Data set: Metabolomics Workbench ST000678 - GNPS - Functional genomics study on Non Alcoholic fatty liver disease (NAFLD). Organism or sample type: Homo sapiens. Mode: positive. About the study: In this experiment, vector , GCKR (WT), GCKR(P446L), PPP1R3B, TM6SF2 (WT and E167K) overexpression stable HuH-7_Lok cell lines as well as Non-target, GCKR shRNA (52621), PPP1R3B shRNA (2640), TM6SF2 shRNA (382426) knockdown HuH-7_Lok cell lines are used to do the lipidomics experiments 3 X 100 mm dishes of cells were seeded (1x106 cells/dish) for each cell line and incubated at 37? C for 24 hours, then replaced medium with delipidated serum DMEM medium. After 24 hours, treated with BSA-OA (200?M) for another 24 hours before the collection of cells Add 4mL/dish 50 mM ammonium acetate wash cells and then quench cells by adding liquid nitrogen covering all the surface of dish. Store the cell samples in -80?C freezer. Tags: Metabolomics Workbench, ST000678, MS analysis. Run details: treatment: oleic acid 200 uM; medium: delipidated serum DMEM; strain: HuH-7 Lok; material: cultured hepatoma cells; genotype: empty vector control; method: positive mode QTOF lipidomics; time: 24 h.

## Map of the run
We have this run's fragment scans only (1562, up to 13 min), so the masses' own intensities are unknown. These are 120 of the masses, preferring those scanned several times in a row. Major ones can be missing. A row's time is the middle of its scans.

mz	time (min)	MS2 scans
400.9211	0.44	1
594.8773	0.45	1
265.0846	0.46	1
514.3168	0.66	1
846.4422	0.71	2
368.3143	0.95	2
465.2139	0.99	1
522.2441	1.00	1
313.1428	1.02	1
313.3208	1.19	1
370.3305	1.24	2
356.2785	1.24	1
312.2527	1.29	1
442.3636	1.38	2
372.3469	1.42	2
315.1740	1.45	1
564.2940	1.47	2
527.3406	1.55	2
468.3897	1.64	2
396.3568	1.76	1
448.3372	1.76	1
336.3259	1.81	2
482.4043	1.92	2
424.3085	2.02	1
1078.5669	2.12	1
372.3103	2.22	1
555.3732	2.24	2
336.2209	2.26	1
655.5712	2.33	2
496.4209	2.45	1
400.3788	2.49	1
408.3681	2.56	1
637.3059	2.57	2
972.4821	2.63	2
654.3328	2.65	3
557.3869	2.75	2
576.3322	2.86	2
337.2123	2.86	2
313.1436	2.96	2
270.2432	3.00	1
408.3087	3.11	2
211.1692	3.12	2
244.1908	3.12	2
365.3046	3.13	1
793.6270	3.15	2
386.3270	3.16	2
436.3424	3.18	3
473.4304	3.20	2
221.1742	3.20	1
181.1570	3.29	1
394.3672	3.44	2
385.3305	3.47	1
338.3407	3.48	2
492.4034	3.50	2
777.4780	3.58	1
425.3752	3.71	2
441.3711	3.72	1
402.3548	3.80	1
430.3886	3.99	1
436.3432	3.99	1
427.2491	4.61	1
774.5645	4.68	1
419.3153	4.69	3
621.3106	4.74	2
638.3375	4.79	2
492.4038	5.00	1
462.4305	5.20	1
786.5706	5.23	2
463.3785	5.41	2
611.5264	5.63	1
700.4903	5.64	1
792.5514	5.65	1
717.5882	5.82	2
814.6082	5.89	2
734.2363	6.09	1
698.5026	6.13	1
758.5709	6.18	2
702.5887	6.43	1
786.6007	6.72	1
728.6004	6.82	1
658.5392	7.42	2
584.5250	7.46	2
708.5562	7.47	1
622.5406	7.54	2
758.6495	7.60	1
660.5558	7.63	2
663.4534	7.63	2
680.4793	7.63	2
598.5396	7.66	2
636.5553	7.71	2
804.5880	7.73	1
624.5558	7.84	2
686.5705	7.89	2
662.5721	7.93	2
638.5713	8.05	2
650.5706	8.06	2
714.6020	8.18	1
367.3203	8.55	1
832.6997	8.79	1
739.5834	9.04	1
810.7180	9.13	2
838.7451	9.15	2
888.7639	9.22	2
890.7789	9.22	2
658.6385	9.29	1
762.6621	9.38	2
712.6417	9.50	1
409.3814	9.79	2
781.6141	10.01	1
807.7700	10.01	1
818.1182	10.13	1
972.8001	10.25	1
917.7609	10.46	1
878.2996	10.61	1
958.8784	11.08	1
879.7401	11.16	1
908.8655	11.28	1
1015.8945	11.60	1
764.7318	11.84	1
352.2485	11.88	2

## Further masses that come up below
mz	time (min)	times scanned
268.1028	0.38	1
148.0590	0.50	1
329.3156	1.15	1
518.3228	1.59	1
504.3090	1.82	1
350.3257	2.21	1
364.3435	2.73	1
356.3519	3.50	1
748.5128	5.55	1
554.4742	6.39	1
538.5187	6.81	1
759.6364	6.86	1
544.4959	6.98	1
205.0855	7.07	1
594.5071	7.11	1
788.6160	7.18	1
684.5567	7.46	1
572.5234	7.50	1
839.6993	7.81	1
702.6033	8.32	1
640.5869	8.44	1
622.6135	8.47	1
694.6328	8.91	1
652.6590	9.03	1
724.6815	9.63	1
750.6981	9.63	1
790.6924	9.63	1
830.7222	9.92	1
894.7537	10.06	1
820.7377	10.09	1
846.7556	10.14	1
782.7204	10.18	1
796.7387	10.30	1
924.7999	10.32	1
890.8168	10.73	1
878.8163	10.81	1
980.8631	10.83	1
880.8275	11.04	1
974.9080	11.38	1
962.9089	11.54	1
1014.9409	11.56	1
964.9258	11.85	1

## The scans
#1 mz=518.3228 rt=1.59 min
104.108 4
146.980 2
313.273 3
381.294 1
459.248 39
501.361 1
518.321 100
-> Level 3: C24H50NO7P | [M+Na]+ | LPC 16:0 or isomer.
Annotated peaks: 313.273: C19H37O3+; 459.248: C21H41NaO7P+ (loss of C3H9N); 518.321: C24H50NNaO7P+ precursor

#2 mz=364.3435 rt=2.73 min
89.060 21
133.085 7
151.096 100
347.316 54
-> Likely 2-[2-(2-tetradecoxyethoxy)ethoxy]ethanol, CCCCCCCCCCCCCCOCCOCCOCCO or a close isomer (C20H42O4, [M+NH4]+). (p = 0.72). Class: Organooxygen compounds.
Annotated peaks: 151.096: C6H15O4+; 347.316: C20H43O4+ (loss of NH3)

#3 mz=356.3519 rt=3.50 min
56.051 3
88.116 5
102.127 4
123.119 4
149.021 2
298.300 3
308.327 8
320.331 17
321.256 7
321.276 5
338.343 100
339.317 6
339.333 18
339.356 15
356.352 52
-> Likely 3-hydroxyheptadecanoyl amylamine, CCCCCCCCCCCCCCC(O)CC(=O)NCCCCC or a close isomer (C22H45NO2, [M+H]+). (p = 0.71).
Annotated peaks: 320.331: C22H42N+ (loss of 2 H2O); 338.343: C22H44NO+ (loss of H2O); 356.352: C22H46NO2+ precursor
Structure candidates for C22H45NO2 [M+H]+, most likely first: 10% 3-hydroxyheptadecanoyl amylamine, CCCCCCCCCCCCCCC(O)CC(=O)NCCCCC; 90% not listed

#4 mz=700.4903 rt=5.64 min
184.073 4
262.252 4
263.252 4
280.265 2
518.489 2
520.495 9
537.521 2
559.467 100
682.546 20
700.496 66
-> Level 3: PE 33:3 | C38H70NO8P | [M+H]+.
Annotated peaks: 262.252: C18H32N+; 700.496: C38H71NO8P+ precursor

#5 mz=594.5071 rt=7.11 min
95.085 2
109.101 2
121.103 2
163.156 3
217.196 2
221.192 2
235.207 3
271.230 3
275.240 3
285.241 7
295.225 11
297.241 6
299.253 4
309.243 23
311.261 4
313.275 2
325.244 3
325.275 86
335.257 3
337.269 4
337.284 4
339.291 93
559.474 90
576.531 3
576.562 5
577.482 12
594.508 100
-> Lipid: DG 33:3 (C36H64O5, [M+NH4]+).
Annotated peaks: 285.241: C17H33O3+; 295.225: C18H31O3+; 297.241: C18H33O3+; 309.243: C19H33O3+; 325.275: C20H37O3+; 339.291: C21H39O3+; 559.474: C36H63O4+ (loss of H2O + NH3); 577.482: C36H65O5+ (loss of NH3); 594.508: C36H68NO5+ precursor

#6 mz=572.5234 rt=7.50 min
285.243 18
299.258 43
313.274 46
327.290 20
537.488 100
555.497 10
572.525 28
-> Lipid: DG 31:0 (C34H66O5, [M+NH4]+).
Annotated peaks: 285.243: C17H33O3+; 299.258: C18H35O3+; 313.274: C19H37O3+; 327.290: C20H39O3+; 537.488: C34H65O4+ (loss of H2O + NH3); 555.497: C34H67O5+ (loss of NH3); 572.525: C34H70NO5+ precursor

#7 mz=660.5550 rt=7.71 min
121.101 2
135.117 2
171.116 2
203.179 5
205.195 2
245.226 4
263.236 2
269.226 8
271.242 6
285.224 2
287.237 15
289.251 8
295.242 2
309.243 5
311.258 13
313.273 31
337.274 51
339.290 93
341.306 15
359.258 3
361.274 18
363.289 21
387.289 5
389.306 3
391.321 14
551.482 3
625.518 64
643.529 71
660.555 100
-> [M+NH4]+ of DG 38:5, C41H70O5 (rule-based lipid annotation).
Annotated peaks: 203.179: C15H23+; 269.226: C20H29+; 271.242: C20H31+; 287.237: C20H31O+; 289.251: C20H33O+; 309.243: C19H33O3+; 311.258: C19H35O3+; 313.273: C19H37O3+; 337.274: C21H37O3+; 339.290: C21H39O3+; 341.306: C21H41O3+; 361.274: C23H37O3+; 363.289: C23H39O3+; 387.289: C25H39O3+; 391.321: C25H43O3+; 625.518: C41H69O4+ (loss of H2O + NH3); 643.529: C41H71O5+ (loss of NH3); 660.555: C41H74NO5+ precursor

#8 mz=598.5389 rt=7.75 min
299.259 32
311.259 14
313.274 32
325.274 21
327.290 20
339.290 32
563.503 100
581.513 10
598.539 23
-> [M+NH4]+ of DG 33:1, C36H68O5 (rule-based lipid annotation). Sum composition; the individual chains are not resolved.
Annotated peaks: 299.259: C18H35O3+; 311.259: C19H35O3+; 313.274: C19H37O3+; 325.274: C20H37O3+; 327.290: C20H39O3+; 339.290: C21H39O3+; 563.503: C36H67O4+ (loss of H2O + NH3); 581.513: C36H69O5+ (loss of NH3); 598.539: C36H72NO5+ precursor

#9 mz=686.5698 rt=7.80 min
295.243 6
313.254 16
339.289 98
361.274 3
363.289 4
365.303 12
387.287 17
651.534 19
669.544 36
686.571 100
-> [M+NH4]+ of DG 18:1_22:5, C43H72O5 (rule-based lipid annotation).
Annotated peaks: 295.243: C22H31+; 313.254: C22H33O+; 339.289: C21H39O3+; 365.303: C23H41O3+; 387.287: C25H39O3+; 651.534: C43H71O4+ (loss of H2O + NH3); 669.544: C43H73O5+ (loss of NH3); 686.571: C43H76NO5+ precursor

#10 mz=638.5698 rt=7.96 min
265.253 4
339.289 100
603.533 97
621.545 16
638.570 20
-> [M+NH4]+ of DG 18:1_18:1, C39H72O5 (rule-based lipid annotation).
Annotated peaks: 265.253: C18H33O+; 339.289: C21H39O3+; 603.533: C39H71O4+ (loss of H2O + NH3); 621.545: C39H73O5+ (loss of NH3); 638.570: C39H76NO5+ precursor

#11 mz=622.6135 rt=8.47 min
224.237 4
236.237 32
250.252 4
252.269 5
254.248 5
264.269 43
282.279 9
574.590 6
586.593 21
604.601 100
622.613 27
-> Fragments are those of a ceramide. Mass fits Cer 40:1;O2, C40H79NO3, as [M+H]+.
Annotated peaks: 236.237: C16H30N+; 252.269: C17H34N+; 254.248: C16H32NO+; 264.269: C18H34N+; 282.279: C18H36NO+; 574.590: C39H76NO+ (loss of CH4O2); 586.593: C40H76NO+ (loss of 2 H2O); 604.601: C40H78NO2+ (loss of H2O); 622.613: C40H80NO3+ precursor

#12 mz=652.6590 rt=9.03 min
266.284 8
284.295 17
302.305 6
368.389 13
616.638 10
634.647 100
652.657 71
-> [M+H]+ of Cer 42:0;O2, C42H85NO3; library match, given at the level the spectrum supports.
Annotated peaks: 266.284: C18H36N+; 284.295: C18H38NO+; 302.305: C18H40NO2+; 368.389: C24H50NO+; 616.638: C42H82NO+ (loss of 2 H2O); 634.647: C42H84NO2+ (loss of H2O); 652.657: C42H86NO3+ precursor

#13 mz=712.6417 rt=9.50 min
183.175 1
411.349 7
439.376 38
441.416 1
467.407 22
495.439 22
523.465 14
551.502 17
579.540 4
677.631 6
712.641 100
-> [M+NH4]+ of TG 40:0, C43H82O6 (rule-based lipid annotation).
Annotated peaks: 411.349: C25H47O4+; 439.376: C27H51O4+; 467.407: C29H55O4+; 495.439: C31H59O4+; 551.502: C35H67O4+ (loss of C8H19NO2); 579.540: C40H69NO+•; 712.641: C43H86NO6+ precursor

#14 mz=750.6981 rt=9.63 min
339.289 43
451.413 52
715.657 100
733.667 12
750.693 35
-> DG 18:1_26:1, C47H88O5, [M+NH4]+; diacylglycerol by its class-specific fragments.
Annotated peaks: 339.289: C21H39O3+; 451.413: C29H55O3+; 715.657: C47H87O4+ (loss of H2O + NH3); 733.667: C47H89O5+ (loss of NH3); 750.693: C47H92NO5+ precursor

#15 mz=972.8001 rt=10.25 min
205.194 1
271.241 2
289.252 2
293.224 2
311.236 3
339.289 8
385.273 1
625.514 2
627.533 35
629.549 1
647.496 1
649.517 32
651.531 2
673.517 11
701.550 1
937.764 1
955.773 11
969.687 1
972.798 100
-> triacylglycerol; TG 60:10; C63H102O6; [M+NH4]+.
Annotated peaks: 271.241: C20H31+; 289.252: C20H33O+; 293.224: C22H29+; 311.236: C22H31O+; 339.289: C21H39O3+; 627.533: C41H71O4+; 649.517: C43H69O4+; 651.531: C43H71O4+; 673.517: C45H69O4+; 955.773: C63H103O6+ (loss of NH3); 972.798: C63H106NO6+ precursor

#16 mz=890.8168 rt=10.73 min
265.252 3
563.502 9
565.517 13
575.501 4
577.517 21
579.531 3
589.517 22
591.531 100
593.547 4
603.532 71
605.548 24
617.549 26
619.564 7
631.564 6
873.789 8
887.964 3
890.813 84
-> triacylglycerol; TG 53:2; C56H104O6; [M+NH4]+.
Annotated peaks: 563.502: C36H67O4+; 565.517: C36H69O4+; 575.501: C37H67O4+; 577.517: C37H69O4+; 589.517: C38H69O4+; 591.531: C38H71O4+; 603.532: C39H71O4+; 605.548: C39H73O4+; 617.549: C40H73O4+; 619.564: C40H75O4+; 631.564: C41H75O4+; 873.789: C56H105O6+ (loss of NH3); 890.813: C56H108NO6+ precursor

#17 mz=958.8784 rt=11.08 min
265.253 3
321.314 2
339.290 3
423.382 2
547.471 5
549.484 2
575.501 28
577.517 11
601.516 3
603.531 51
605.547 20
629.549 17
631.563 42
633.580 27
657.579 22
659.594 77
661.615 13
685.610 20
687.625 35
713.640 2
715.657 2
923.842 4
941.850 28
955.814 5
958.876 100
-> [M+NH4]+ of TG 58:3, C61H112O6 (rule-based lipid annotation).
Annotated peaks: 265.253: C18H33O+; 339.290: C21H39O3+; 547.471: C35H63O4+; 575.501: C37H67O4+; 577.517: C37H69O4+; 603.531: C39H71O4+; 605.547: C39H73O4+; 629.549: C41H73O4+; 631.563: C41H75O4+; 633.580: C41H77O4+; 657.579: C43H77O4+; 659.594: C43H79O4+; 661.615: C43H81O4+; 685.610: C45H81O4+; 687.625: C45H83O4+; 923.842: C61H111O5+ (loss of H2O + NH3); 941.850: C61H113O6+ (loss of NH3); 958.876: C61H116NO6+ precursor

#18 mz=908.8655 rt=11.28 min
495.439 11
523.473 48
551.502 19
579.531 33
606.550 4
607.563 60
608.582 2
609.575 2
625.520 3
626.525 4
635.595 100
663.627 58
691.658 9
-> triacylglycerol; TG 54:0; C57H110O6; [M+NH4]+.
Annotated peaks: 495.439: C31H59O4+; 523.473: C33H63O4+; 551.502: C35H67O4+; 579.531: C37H71O4+; 607.563: C39H75O4+; 635.595: C41H79O4+; 663.627: C43H83O4+; 691.658: C45H87O4+

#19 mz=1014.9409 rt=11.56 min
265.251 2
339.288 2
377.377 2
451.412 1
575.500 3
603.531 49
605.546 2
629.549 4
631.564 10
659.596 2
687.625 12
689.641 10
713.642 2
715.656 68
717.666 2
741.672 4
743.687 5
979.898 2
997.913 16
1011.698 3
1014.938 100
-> Level 3: TG 62:3 | C65H120O6 | [M+NH4]+.
Annotated peaks: 603.531: C39H71O4+; 629.549: C41H73O4+; 631.564: C41H75O4+; 687.625: C45H83O4+; 689.641: C45H85O4+; 715.656: C47H87O4+; 741.672: C49H89O4+; 743.687: C49H91O4+; 997.913: C65H121O6+ (loss of NH3); 1014.938: C65H124NO6+ precursor

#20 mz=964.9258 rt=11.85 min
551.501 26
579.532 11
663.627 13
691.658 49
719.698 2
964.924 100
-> Lipid: TG 58:0 (C61H118O6, [M+NH4]+).
Annotated peaks: 551.501: C35H67O4+; 579.532: C37H71O4+; 663.627: C43H83O4+; 691.658: C45H87O4+; 964.924: C61H122NO6+ precursor

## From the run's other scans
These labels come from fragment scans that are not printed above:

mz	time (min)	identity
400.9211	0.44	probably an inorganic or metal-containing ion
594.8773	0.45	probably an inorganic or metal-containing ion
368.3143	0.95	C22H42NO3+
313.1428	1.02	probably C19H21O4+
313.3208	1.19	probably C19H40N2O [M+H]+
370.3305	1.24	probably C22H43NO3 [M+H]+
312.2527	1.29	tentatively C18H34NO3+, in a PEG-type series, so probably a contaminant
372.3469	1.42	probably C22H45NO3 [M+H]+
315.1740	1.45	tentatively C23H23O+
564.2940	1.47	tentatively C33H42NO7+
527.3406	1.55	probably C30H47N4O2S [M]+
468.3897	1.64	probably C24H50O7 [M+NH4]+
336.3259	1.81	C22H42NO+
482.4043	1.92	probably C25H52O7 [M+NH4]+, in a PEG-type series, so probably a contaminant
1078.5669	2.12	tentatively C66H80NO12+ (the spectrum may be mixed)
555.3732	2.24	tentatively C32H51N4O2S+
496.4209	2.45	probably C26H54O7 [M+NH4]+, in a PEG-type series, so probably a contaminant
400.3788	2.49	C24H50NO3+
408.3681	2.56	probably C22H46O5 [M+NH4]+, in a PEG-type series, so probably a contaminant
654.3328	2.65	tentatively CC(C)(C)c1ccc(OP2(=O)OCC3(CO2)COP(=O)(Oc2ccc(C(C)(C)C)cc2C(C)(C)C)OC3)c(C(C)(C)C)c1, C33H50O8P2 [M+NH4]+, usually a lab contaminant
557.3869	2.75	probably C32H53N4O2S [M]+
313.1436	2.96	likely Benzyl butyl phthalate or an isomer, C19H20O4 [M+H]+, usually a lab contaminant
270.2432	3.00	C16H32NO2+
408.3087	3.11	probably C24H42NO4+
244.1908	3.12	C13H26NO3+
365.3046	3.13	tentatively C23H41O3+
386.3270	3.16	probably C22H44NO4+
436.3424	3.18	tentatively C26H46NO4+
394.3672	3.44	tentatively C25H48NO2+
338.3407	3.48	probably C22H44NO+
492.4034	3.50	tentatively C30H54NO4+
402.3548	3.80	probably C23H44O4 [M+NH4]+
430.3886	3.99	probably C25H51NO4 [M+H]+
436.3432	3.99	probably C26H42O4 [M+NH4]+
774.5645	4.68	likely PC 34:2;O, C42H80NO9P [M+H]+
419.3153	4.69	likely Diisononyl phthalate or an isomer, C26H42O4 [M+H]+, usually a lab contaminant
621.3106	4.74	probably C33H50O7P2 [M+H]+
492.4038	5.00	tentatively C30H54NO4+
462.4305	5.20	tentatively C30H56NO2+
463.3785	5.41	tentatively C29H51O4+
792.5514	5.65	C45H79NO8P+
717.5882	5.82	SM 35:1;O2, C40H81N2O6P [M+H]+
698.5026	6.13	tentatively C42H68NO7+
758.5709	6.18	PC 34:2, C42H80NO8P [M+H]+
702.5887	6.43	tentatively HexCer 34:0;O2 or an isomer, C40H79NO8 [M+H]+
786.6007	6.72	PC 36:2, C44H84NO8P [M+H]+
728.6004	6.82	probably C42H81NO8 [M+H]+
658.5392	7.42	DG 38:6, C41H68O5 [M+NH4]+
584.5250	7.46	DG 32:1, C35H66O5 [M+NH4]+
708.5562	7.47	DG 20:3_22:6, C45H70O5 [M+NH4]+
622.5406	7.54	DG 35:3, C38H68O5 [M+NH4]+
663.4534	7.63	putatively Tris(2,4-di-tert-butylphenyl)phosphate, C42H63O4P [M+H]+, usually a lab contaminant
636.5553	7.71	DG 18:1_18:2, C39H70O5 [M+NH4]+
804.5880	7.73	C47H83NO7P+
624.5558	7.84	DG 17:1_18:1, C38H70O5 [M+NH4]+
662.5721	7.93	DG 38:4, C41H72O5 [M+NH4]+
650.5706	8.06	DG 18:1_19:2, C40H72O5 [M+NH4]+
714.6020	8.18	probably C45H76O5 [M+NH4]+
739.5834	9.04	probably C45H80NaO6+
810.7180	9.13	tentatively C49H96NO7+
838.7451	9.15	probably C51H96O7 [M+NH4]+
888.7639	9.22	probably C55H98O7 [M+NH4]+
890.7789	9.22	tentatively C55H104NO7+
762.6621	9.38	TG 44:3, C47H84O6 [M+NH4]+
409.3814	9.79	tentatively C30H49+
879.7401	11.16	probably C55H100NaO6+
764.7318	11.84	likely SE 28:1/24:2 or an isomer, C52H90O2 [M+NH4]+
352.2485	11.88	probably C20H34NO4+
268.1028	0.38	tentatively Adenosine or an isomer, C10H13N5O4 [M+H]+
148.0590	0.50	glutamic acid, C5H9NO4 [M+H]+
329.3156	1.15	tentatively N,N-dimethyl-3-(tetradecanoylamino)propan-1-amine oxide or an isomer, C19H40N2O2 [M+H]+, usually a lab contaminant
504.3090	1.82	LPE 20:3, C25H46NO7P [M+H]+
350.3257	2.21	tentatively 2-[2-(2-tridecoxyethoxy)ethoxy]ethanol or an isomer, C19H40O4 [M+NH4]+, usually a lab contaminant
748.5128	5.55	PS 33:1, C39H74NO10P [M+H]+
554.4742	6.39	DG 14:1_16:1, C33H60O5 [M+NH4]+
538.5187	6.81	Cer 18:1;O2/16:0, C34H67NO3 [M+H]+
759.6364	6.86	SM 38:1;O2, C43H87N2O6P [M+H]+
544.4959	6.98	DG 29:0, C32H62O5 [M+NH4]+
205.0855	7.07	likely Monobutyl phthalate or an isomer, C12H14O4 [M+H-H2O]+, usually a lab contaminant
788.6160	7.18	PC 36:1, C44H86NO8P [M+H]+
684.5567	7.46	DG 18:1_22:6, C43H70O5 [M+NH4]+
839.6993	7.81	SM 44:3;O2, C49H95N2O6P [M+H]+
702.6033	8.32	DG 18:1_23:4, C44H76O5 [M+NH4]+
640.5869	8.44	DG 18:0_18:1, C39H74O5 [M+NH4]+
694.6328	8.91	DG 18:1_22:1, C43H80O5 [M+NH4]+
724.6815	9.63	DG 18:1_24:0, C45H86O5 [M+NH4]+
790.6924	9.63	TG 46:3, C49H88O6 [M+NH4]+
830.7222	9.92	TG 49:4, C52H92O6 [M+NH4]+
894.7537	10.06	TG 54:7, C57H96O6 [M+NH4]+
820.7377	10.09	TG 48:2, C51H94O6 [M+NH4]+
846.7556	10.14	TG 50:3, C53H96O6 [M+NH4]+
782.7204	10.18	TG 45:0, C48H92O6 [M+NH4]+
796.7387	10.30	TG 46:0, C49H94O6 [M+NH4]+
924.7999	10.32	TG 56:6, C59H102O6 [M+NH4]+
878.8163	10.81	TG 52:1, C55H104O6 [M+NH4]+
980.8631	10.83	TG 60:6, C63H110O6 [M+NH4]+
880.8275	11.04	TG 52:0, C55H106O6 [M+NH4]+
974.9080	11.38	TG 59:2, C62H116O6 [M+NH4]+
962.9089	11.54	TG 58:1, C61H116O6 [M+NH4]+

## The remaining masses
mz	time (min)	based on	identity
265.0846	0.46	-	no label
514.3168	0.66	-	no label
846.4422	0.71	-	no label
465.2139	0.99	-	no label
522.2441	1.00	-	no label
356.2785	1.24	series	probably a PEG-type polymer or detergent, one of a series with steps of C2H4O
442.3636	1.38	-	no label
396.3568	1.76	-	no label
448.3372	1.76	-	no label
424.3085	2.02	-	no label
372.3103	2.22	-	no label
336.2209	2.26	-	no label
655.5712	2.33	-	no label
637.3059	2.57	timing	probably [M+H]+ of the molecule that gives 654.3328 (C33H50O8P2), usually a lab contaminant
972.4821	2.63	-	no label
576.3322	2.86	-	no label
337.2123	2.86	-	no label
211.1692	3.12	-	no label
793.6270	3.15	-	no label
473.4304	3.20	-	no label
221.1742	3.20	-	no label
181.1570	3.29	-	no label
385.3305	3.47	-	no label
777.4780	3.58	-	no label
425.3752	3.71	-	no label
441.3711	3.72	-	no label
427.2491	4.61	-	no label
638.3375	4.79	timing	probably [M+NH4]+ of the molecule that gives 621.3106 (C33H50O7P2)
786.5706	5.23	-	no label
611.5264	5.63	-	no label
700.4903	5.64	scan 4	PE 33:3, C38H70NO8P [M+H]+
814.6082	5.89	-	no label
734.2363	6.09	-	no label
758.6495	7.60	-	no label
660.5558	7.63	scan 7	DG 38:5, C41H70O5 [M+NH4]+
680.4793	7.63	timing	probably [M+NH4]+ of the molecule that gives 663.4534 (putatively Tris(2,4-di-tert-butylphenyl)phosphate), usually a lab contaminant
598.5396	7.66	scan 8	DG 33:1, C36H68O5 [M+NH4]+
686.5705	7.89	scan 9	DG 18:1_22:5, C43H72O5 [M+NH4]+
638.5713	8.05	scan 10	DG 18:1_18:1, C39H72O5 [M+NH4]+
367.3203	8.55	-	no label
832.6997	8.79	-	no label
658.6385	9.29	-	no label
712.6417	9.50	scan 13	TG 40:0, C43H82O6 [M+NH4]+
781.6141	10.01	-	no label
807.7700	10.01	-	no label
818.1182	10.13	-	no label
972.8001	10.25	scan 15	TG 60:10, C63H102O6 [M+NH4]+
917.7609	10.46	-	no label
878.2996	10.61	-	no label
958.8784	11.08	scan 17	TG 58:3, C61H112O6 [M+NH4]+
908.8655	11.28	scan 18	TG 54:0, C57H110O6 [M+NH4]+
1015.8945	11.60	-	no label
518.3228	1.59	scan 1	tentatively LPC 16:0 or an isomer, C24H50NO7P [M+Na]+
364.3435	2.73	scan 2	likely 2-[2-(2-tetradecoxyethoxy)ethoxy]ethanol or an isomer, C20H42O4 [M+NH4]+, usually a lab contaminant
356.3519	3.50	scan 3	likely 3-hydroxyheptadecanoyl amylamine or an isomer, C22H45NO2 [M+H]+
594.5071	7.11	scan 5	DG 33:3, C36H64O5 [M+NH4]+
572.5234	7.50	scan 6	DG 31:0, C34H66O5 [M+NH4]+
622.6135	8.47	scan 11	Cer 40:1;O2, C40H79NO3 [M+H]+
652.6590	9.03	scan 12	putatively Cer 42:0;O2, C42H85NO3 [M+H]+
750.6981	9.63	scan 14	DG 18:1_26:1, C47H88O5 [M+NH4]+
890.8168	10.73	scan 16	TG 53:2, C56H104O6 [M+NH4]+
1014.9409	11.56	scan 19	TG 62:3, C65H120O6 [M+NH4]+
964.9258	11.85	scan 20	TG 58:0, C61H118O6 [M+NH4]+

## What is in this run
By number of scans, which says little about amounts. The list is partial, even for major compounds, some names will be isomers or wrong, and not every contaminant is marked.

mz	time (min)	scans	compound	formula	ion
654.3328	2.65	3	tentatively CC(C)(C)c1ccc(OP2(=O)OCC3(CO2)COP(=O)(Oc2ccc(C(C)(C)C)cc2C(C)(C)C)OC3)c(C(C)(C)C)c1, usually a lab contaminant	C33H50O8P2	[M+NH4]+
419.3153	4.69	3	likely Diisononyl phthalate or an isomer, usually a lab contaminant	C26H42O4	[M+H]+
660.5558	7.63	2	DG 38:5	C41H70O5	[M+NH4]+
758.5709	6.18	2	PC 34:2	C42H80NO8P	[M+H]+
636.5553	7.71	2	DG 18:1_18:2	C39H70O5	[M+NH4]+
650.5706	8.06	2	DG 18:1_19:2	C40H72O5	[M+NH4]+
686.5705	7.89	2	DG 18:1_22:5	C43H72O5	[M+NH4]+
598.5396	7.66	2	DG 33:1	C36H68O5	[M+NH4]+
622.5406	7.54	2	DG 35:3	C38H68O5	[M+NH4]+
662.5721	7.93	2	DG 38:4	C41H72O5	[M+NH4]+
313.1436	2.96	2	likely Benzyl butyl phthalate or an isomer, usually a lab contaminant	C19H20O4	[M+H]+
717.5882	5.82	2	SM 35:1;O2	C40H81N2O6P	[M+H]+
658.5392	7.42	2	DG 38:6	C41H68O5	[M+NH4]+
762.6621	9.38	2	TG 44:3	C47H84O6	[M+NH4]+
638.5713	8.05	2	DG 18:1_18:1	C39H72O5	[M+NH4]+
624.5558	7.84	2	DG 17:1_18:1	C38H70O5	[M+NH4]+
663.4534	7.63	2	putatively Tris(2,4-di-tert-butylphenyl)phosphate, usually a lab contaminant	C42H63O4P	[M+H]+
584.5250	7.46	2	DG 32:1	C35H66O5	[M+NH4]+
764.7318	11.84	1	likely SE 28:1/24:2 or an isomer	C52H90O2	[M+NH4]+
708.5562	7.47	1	DG 20:3_22:6	C45H70O5	[M+NH4]+
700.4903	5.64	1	PE 33:3	C38H70NO8P	[M+H]+
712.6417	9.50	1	TG 40:0	C43H82O6	[M+NH4]+
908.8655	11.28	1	TG 54:0	C57H110O6	[M+NH4]+
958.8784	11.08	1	TG 58:3	C61H112O6	[M+NH4]+
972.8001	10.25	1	TG 60:10	C63H102O6	[M+NH4]+
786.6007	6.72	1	PC 36:2	C44H84NO8P	[M+H]+
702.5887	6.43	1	tentatively HexCer 34:0;O2 or an isomer	C40H79NO8	[M+H]+
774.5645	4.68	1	likely PC 34:2;O	C42H80NO9P	[M+H]+
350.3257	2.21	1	tentatively 2-[2-(2-tridecoxyethoxy)ethoxy]ethanol or an isomer, usually a lab contaminant	C19H40O4	[M+NH4]+
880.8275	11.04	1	TG 52:0	C55H106O6	[M+NH4]+
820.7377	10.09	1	TG 48:2	C51H94O6	[M+NH4]+
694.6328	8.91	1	DG 18:1_22:1	C43H80O5	[M+NH4]+
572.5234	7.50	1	DG 31:0	C34H66O5	[M+NH4]+
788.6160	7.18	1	PC 36:1	C44H86NO8P	[M+H]+
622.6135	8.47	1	Cer 40:1;O2	C40H79NO3	[M+H]+
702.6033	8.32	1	DG 18:1_23:4	C44H76O5	[M+NH4]+
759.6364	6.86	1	SM 38:1;O2	C43H87N2O6P	[M+H]+
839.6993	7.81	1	SM 44:3;O2	C49H95N2O6P	[M+H]+
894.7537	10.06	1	TG 54:7	C57H96O6	[M+NH4]+
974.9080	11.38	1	TG 59:2	C62H116O6	[M+NH4]+
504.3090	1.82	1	LPE 20:3	C25H46NO7P	[M+H]+
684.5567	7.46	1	DG 18:1_22:6	C43H70O5	[M+NH4]+
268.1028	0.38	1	tentatively Adenosine or an isomer	C10H13N5O4	[M+H]+
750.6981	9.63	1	DG 18:1_26:1	C47H88O5	[M+NH4]+
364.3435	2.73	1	likely 2-[2-(2-tetradecoxyethoxy)ethoxy]ethanol or an isomer, usually a lab contaminant	C20H42O4	[M+NH4]+
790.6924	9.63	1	TG 46:3	C49H88O6	[M+NH4]+
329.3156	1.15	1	tentatively N,N-dimethyl-3-(tetradecanoylamino)propan-1-amine oxide or an isomer, usually a lab contaminant	C19H40N2O2	[M+H]+
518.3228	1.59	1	tentatively LPC 16:0 or an isomer	C24H50NO7P	[M+Na]+
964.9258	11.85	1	TG 58:0	C61H118O6	[M+NH4]+
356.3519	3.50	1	likely 3-hydroxyheptadecanoyl amylamine or an isomer	C22H45NO2	[M+H]+
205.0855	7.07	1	likely Monobutyl phthalate or an isomer, usually a lab contaminant	C12H14O4	[M+H-H2O]+
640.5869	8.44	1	DG 18:0_18:1	C39H74O5	[M+NH4]+
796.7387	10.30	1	TG 46:0	C49H94O6	[M+NH4]+
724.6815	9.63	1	DG 18:1_24:0	C45H86O5	[M+NH4]+
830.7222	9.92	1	TG 49:4	C52H92O6	[M+NH4]+
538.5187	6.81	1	Cer 18:1;O2/16:0	C34H67NO3	[M+H]+
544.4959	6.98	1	DG 29:0	C32H62O5	[M+NH4]+
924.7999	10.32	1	TG 56:6	C59H102O6	[M+NH4]+
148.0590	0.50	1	glutamic acid	C5H9NO4	[M+H]+
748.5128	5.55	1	PS 33:1	C39H74NO10P	[M+H]+
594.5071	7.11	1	DG 33:3	C36H64O5	[M+NH4]+
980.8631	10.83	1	TG 60:6	C63H110O6	[M+NH4]+
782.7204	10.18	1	TG 45:0	C48H92O6	[M+NH4]+
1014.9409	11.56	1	TG 62:3	C65H120O6	[M+NH4]+
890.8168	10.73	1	TG 53:2	C56H104O6	[M+NH4]+
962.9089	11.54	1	TG 58:1	C61H116O6	[M+NH4]+
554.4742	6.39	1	DG 14:1_16:1	C33H60O5	[M+NH4]+
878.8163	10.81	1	TG 52:1	C55H104O6	[M+NH4]+
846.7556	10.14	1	TG 50:3	C53H96O6	[M+NH4]+
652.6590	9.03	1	putatively Cer 42:0;O2	C42H85NO3	[M+H]+